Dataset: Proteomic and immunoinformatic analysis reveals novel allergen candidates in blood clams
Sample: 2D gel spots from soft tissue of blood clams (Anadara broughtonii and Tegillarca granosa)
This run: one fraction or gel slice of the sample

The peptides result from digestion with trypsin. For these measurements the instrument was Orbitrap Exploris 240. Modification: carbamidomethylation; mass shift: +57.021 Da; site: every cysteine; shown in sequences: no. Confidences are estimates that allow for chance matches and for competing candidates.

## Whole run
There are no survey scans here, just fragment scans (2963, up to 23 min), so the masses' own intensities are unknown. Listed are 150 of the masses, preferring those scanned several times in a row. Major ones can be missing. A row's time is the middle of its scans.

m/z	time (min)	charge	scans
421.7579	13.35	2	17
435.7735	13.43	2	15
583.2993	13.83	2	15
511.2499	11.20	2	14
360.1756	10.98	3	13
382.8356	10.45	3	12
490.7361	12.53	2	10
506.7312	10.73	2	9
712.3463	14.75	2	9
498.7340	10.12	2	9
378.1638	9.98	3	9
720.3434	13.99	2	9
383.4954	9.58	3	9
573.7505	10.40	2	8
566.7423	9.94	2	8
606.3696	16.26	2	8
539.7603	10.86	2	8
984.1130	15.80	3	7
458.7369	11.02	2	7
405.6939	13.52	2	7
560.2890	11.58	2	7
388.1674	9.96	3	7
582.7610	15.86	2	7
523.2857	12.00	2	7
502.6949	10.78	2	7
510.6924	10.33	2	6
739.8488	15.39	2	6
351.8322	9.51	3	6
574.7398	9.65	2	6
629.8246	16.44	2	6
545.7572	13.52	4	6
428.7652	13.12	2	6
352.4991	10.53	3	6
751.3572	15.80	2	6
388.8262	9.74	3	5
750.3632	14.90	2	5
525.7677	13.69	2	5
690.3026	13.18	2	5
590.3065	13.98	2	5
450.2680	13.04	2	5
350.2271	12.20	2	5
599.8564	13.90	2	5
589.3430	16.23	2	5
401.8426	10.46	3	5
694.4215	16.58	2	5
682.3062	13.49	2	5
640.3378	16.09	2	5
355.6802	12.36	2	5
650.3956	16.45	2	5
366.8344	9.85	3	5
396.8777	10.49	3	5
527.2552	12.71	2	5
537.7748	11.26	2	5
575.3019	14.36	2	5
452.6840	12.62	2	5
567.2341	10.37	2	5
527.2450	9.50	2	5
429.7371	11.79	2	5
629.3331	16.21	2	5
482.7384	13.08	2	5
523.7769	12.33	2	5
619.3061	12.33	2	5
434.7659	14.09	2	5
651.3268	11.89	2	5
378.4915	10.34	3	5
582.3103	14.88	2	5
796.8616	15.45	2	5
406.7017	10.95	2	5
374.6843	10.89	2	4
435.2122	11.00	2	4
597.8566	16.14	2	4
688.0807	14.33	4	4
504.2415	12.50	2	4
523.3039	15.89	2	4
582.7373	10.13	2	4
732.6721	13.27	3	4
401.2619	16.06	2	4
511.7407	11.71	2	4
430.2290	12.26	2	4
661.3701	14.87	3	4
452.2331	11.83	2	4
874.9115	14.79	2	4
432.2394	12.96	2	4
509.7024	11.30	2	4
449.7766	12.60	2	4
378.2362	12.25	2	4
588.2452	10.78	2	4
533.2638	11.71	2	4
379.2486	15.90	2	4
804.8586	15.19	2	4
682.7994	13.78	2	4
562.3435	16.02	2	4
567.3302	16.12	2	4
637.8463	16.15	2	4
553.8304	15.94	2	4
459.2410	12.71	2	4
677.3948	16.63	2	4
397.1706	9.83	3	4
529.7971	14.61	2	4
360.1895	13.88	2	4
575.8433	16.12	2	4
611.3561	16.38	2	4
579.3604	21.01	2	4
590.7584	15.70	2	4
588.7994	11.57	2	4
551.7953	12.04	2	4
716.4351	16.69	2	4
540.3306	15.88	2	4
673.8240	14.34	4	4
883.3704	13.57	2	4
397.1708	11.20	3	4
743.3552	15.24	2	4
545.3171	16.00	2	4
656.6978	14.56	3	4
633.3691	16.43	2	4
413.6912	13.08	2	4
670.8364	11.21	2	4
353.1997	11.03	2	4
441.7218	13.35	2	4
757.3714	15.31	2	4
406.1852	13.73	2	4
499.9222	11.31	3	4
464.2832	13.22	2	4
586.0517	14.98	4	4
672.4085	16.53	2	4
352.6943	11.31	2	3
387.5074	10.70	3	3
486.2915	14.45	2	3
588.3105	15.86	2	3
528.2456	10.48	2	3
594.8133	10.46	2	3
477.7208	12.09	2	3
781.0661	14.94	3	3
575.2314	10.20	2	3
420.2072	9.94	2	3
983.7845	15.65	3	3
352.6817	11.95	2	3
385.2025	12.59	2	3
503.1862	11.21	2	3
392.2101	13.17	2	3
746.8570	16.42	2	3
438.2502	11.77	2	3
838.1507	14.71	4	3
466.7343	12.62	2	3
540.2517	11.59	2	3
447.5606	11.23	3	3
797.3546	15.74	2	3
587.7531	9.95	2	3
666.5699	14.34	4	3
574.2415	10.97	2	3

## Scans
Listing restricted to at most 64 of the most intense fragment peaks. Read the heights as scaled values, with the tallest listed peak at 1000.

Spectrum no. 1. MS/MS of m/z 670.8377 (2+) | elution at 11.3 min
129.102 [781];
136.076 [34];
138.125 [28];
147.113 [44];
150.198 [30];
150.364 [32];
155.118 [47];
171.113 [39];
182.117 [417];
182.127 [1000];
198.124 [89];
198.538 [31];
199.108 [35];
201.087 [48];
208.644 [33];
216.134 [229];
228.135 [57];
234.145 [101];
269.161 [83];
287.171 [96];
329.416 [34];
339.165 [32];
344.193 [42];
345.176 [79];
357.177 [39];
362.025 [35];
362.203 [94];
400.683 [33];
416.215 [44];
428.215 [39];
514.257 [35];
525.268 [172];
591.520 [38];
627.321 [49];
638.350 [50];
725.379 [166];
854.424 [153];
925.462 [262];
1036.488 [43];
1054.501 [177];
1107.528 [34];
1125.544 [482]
Sequences that fit:
  SKAEAESLYQSK, probability 0.99
Fragment assignments: y1-18 129.102; Y immonium 136.076; y1 147.113; b2-18 198.124; b2-17 199.108; int AE 201.087; b2 216.134; y2 234.145; b3-18 269.161; b3 287.171; y3-18 344.193; y3-17 345.176; y3 362.203; b4 416.215; y4 525.268; y11^2 627.321; y5 638.350; y6 725.379; y7 854.424; y8 925.462; y9-18 1036.488; y9 1054.501; b10 1107.528; y10 1125.544

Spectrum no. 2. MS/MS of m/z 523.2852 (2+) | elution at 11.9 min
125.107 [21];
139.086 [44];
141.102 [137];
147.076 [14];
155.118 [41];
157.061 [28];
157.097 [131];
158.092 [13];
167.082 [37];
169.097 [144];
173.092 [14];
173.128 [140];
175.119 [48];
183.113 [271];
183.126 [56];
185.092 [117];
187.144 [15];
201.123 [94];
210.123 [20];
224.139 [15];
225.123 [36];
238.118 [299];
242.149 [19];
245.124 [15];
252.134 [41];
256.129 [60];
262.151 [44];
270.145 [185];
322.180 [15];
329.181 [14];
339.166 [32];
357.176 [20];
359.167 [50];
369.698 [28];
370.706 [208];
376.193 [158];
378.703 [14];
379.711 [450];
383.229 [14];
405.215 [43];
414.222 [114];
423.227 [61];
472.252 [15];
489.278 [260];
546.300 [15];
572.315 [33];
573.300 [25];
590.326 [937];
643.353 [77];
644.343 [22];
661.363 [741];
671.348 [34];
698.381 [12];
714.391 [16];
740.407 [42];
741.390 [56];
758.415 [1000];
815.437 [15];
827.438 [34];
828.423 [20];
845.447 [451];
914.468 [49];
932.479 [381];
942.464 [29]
Sequences that fit:
  LSSPATLNSR, probability 0.99
Fragment assignments: int PA-28 141.102; int SP-28 157.097; y1-17 158.092; int SP-18 167.082; int PA 169.097; int AT 173.092; a2 173.128; y1 175.119; b2-18 183.113; int SP 185.092; b2 201.123; int SPA-18 238.118; y2-17 245.124; int SPA 256.129; y2 262.151; b3-18 270.145; y6-18^2 322.180; int TLN 329.181; int SPAT 357.176; y3-17 359.167; y7-18^2 370.706; y3 376.193; y7^2 379.711; int PATL 383.229; y8-18^2 414.222; y8^2 423.227; y4-17 472.252; y4 489.278; y5-18 572.315; y5-17 573.300; y5 590.326; y6-18 643.353; y6 661.363; y7-18 740.407; y7-17 741.390; y7 758.415; y8-18 827.438; y8-17 828.423; y8 845.447; y9-18 914.468; y9 932.479

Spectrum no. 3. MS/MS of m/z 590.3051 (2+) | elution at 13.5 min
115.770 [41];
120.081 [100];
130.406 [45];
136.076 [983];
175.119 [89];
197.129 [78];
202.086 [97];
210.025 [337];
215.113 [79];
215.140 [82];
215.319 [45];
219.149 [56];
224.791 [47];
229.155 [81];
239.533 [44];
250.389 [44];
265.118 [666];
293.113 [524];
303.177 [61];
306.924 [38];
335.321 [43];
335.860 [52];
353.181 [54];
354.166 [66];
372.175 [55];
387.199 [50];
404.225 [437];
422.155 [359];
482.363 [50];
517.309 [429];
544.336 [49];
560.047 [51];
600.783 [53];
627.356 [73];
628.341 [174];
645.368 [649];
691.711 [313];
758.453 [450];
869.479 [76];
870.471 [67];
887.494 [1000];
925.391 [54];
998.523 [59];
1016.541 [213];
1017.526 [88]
Sequences that fit:
  YEELQITAGR, probability 0.99
Fragment assignments: Y immonium 136.076; y1 175.119; int IT-18 197.129; y2-17 215.113; int IT 215.140; a2 265.118; b2 293.113; y3 303.177; int EEL-18 354.166; int EEL 372.175; y4-17 387.199; y4 404.225; b3 422.155; y5 517.309; y6-18 627.356; y6-17 628.341; y6 645.368; y7 758.453; y8-18 869.479; y8-17 870.471; y8 887.494; y9-18 998.523; y9 1016.541

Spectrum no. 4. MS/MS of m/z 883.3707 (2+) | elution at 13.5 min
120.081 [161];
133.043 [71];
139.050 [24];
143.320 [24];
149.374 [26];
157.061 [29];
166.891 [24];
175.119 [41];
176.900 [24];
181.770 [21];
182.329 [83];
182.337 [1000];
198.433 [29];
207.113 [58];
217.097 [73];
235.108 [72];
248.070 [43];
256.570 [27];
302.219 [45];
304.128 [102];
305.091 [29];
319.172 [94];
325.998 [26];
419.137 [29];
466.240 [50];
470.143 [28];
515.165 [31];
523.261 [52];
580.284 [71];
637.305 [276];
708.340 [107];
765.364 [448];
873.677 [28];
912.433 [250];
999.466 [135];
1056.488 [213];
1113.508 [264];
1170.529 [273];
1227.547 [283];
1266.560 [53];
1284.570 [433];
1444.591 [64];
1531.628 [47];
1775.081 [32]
Sequences that fit:
  FSSCGGGGGSFGAGGGFGSR, probability 0.99
Fragment assignments: F immonium 120.081; C(cam) immonium 133.043; y1 175.119; a2 207.113; b2-18 217.097; b2 235.108; int SC 248.070; b3-18 304.128; int SCG 305.091; y3 319.172; y4 466.240; y5 523.261; y6 580.284; y7 637.305; y8 708.340; y9 765.364; y10 912.433; y11 999.466; y12 1056.488; y13 1113.508; y14 1170.529; y15 1227.547; y16-18 1266.560; y16 1284.570; y17 1444.591; y18 1531.628

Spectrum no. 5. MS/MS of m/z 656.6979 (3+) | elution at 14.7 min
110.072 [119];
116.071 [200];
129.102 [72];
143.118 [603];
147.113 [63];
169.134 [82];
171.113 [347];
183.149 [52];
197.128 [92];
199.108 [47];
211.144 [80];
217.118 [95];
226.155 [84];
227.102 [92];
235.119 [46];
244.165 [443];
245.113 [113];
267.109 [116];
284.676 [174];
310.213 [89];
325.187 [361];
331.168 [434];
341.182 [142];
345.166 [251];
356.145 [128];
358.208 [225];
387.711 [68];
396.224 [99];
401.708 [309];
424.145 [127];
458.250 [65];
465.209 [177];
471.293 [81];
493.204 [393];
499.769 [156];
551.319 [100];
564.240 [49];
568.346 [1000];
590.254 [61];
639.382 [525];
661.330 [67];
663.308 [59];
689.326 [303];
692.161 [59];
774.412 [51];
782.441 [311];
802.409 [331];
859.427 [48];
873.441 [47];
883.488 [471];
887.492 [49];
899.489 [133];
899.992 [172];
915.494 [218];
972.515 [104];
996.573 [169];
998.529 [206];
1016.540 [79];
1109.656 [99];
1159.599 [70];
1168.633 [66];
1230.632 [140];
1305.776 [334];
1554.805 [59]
Sequences that fit:
  VAPEEHPILLTEAPLNPK, probability 0.99
Fragment assignments: H immonium 110.072; y1-18 129.102; a2 143.118; y1 147.113; b2 171.113; y2-18 226.155; y2 244.165; y5^2 284.676; int PLN 325.187; y3-17 341.182; int PEE 356.145; y3 358.208; int APLN 396.224; y4 471.293; int PEEH 493.204; y5-17 551.319; y5 568.346; int PEEHP 590.254; y6 639.382; b6 663.308; b8 873.441; y16^2 899.489; y16^2 iso1 899.992; y12 1305.776

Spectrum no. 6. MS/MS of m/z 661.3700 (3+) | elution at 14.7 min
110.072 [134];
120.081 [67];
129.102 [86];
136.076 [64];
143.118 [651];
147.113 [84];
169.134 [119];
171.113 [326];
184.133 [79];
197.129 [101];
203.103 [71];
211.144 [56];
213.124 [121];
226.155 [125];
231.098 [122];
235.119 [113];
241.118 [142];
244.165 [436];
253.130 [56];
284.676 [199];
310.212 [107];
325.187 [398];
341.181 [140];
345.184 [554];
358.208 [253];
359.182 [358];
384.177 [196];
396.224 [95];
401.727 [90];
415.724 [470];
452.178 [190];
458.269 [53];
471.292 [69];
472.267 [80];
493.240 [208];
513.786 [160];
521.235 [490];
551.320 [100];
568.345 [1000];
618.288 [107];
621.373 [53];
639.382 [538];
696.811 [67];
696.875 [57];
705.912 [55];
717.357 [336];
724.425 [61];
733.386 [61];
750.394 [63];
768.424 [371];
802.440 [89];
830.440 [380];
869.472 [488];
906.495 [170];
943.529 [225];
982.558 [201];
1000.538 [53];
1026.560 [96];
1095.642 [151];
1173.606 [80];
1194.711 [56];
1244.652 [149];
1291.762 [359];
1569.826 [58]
Sequences that fit:
  IAPEEHPILLTEAPLNPK, probability 0.99
Fragment assignments: H immonium 110.072; y1-18 129.102; y1 147.113; y2-18 226.155; y2 244.165; y5^2 284.676; int PLN 325.187; y3-17 341.181; y3 358.208; int APLN 396.224; y4 471.292; y5-17 551.320; y5 568.345; y6 639.382; y7 768.424; y8 869.472; y9 982.558; b9 1000.538; y10 1095.642

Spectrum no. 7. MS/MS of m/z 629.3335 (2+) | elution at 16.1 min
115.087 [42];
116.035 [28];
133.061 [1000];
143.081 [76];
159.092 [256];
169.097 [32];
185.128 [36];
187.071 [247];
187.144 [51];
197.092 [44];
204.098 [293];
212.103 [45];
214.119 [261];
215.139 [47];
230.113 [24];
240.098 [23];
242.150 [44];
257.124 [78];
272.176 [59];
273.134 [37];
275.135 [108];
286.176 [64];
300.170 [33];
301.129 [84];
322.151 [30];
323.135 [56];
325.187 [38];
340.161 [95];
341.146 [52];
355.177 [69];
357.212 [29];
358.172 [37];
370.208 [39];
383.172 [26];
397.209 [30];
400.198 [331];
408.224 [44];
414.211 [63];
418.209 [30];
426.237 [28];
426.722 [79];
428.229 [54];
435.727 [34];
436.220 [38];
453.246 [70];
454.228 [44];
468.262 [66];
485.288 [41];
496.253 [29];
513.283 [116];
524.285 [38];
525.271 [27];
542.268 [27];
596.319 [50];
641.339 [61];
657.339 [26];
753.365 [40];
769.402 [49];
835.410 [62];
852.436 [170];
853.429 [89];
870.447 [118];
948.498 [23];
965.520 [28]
Sequences that fit:
  VNWIQQTIAAN, probability 0.99
Fragment assignments: int AA-28 115.087; y1-17 116.035; y1 133.061; int AA 143.081; W immonium 159.092; int IA 185.128; y2-17 187.071; int TI-28 187.144; b2-17 197.092; y2 204.098; int QT-18 212.103; b2 214.119; int TI 215.139; int QT 230.113; int IQ 242.150; y3-18 257.124; int WI-28 272.176; int NW-28 273.134; y3 275.135; int TIA 286.176; int WI 300.170; int NW 301.129; int QQT-18 340.161; int TIAA 357.212; int QQT 358.172; y4-18 370.208; b3-17 383.172; b3 400.198; int NWI 414.211; int WIQ 428.229; a4 485.288; b4-17 496.253; b4 513.283; int NWIQ 542.268; b5 641.339; b6 769.402; b7-18 852.436; b7-17 853.429; b7 870.447; b8-18 965.520

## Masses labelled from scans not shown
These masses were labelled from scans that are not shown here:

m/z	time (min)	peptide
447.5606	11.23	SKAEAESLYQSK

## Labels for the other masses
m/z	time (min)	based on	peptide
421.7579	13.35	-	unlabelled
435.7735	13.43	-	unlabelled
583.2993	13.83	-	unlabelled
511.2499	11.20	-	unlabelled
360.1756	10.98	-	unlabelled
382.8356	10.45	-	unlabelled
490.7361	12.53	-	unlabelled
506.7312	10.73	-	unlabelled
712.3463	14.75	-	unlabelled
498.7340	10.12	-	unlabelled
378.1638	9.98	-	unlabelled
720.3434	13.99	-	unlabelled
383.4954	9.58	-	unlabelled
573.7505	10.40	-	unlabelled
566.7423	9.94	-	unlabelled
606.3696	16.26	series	probably a PEG-type polymer or detergent, one of a series 44.026 Da apart in neutral mass
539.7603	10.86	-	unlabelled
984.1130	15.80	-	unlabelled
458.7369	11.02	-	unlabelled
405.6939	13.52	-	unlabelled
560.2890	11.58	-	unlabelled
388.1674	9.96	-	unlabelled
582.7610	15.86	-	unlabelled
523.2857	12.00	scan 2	LSSPATLNSR
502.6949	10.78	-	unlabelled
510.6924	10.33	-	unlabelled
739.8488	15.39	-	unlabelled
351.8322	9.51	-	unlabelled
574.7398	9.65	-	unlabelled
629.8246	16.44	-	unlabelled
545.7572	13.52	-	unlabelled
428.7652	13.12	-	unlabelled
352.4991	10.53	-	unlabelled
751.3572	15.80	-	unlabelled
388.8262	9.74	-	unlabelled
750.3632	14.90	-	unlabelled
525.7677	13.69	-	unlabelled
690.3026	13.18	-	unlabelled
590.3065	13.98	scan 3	YEELQITAGR
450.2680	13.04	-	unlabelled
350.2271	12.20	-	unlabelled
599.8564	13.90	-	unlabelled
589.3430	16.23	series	probably a PEG-type polymer or detergent, one of a series 44.026 Da apart in neutral mass
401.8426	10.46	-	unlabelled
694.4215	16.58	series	probably a PEG-type polymer or detergent, one of a series 44.026 Da apart in neutral mass
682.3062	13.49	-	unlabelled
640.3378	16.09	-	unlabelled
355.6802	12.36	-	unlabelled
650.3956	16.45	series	probably a PEG-type polymer or detergent, one of a series 44.026 Da apart in neutral mass
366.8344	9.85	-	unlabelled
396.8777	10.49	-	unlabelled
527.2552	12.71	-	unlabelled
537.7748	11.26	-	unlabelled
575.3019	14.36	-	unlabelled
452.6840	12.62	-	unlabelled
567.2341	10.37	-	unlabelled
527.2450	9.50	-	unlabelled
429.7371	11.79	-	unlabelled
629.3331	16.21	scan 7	VNWIQQTIAAN
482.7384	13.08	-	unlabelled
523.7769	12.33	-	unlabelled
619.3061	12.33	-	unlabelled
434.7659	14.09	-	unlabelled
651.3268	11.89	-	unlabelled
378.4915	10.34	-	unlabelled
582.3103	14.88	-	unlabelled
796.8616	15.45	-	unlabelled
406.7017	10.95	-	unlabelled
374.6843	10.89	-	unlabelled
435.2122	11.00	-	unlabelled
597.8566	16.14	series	probably a PEG-type polymer or detergent, one of a series 44.026 Da apart in neutral mass
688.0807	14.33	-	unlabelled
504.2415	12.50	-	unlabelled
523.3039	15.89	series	probably a PEG-type polymer or detergent, one of a series 44.026 Da apart in neutral mass
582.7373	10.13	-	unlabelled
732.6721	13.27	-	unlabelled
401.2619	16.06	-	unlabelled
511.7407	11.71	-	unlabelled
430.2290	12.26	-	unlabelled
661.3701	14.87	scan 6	IAPEEHPILLTEAPLNPK
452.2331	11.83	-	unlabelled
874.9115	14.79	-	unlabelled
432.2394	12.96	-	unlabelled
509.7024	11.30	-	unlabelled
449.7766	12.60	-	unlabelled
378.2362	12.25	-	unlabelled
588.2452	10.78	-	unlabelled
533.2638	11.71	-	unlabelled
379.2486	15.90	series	probably a PEG-type polymer or detergent, one of a series 44.026 Da apart in neutral mass
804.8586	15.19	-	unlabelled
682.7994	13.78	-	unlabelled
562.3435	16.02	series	probably a PEG-type polymer or detergent, one of a series 44.026 Da apart in neutral mass
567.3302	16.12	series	probably a PEG-type polymer or detergent, one of a series 44.026 Da apart in neutral mass
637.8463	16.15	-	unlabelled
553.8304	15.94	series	probably a PEG-type polymer or detergent, one of a series 44.026 Da apart in neutral mass
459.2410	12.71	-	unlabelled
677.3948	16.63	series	probably a PEG-type polymer or detergent, one of a series 44.026 Da apart in neutral mass
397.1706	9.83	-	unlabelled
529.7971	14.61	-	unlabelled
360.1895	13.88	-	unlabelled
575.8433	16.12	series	probably a PEG-type polymer or detergent, one of a series 44.026 Da apart in neutral mass
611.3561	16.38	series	probably a PEG-type polymer or detergent, one of a series 44.026 Da apart in neutral mass
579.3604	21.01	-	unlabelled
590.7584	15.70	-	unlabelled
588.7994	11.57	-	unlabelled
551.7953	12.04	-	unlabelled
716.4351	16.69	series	probably a PEG-type polymer or detergent, one of a series 44.026 Da apart in neutral mass
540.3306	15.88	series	probably a PEG-type polymer or detergent, one of a series 44.026 Da apart in neutral mass
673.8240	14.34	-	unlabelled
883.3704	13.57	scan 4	FSSCGGGGGSFGAGGGFGSR
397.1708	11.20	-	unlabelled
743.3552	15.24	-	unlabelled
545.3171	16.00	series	probably a PEG-type polymer or detergent, one of a series 44.026 Da apart in neutral mass
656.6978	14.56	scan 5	VAPEEHPILLTEAPLNPK
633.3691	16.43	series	probably a PEG-type polymer or detergent, one of a series 44.026 Da apart in neutral mass
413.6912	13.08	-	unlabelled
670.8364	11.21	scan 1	SKAEAESLYQSK
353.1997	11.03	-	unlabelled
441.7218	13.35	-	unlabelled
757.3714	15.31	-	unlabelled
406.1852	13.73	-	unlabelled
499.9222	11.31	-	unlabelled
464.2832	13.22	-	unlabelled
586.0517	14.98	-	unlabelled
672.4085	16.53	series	probably a PEG-type polymer or detergent, one of a series 44.026 Da apart in neutral mass
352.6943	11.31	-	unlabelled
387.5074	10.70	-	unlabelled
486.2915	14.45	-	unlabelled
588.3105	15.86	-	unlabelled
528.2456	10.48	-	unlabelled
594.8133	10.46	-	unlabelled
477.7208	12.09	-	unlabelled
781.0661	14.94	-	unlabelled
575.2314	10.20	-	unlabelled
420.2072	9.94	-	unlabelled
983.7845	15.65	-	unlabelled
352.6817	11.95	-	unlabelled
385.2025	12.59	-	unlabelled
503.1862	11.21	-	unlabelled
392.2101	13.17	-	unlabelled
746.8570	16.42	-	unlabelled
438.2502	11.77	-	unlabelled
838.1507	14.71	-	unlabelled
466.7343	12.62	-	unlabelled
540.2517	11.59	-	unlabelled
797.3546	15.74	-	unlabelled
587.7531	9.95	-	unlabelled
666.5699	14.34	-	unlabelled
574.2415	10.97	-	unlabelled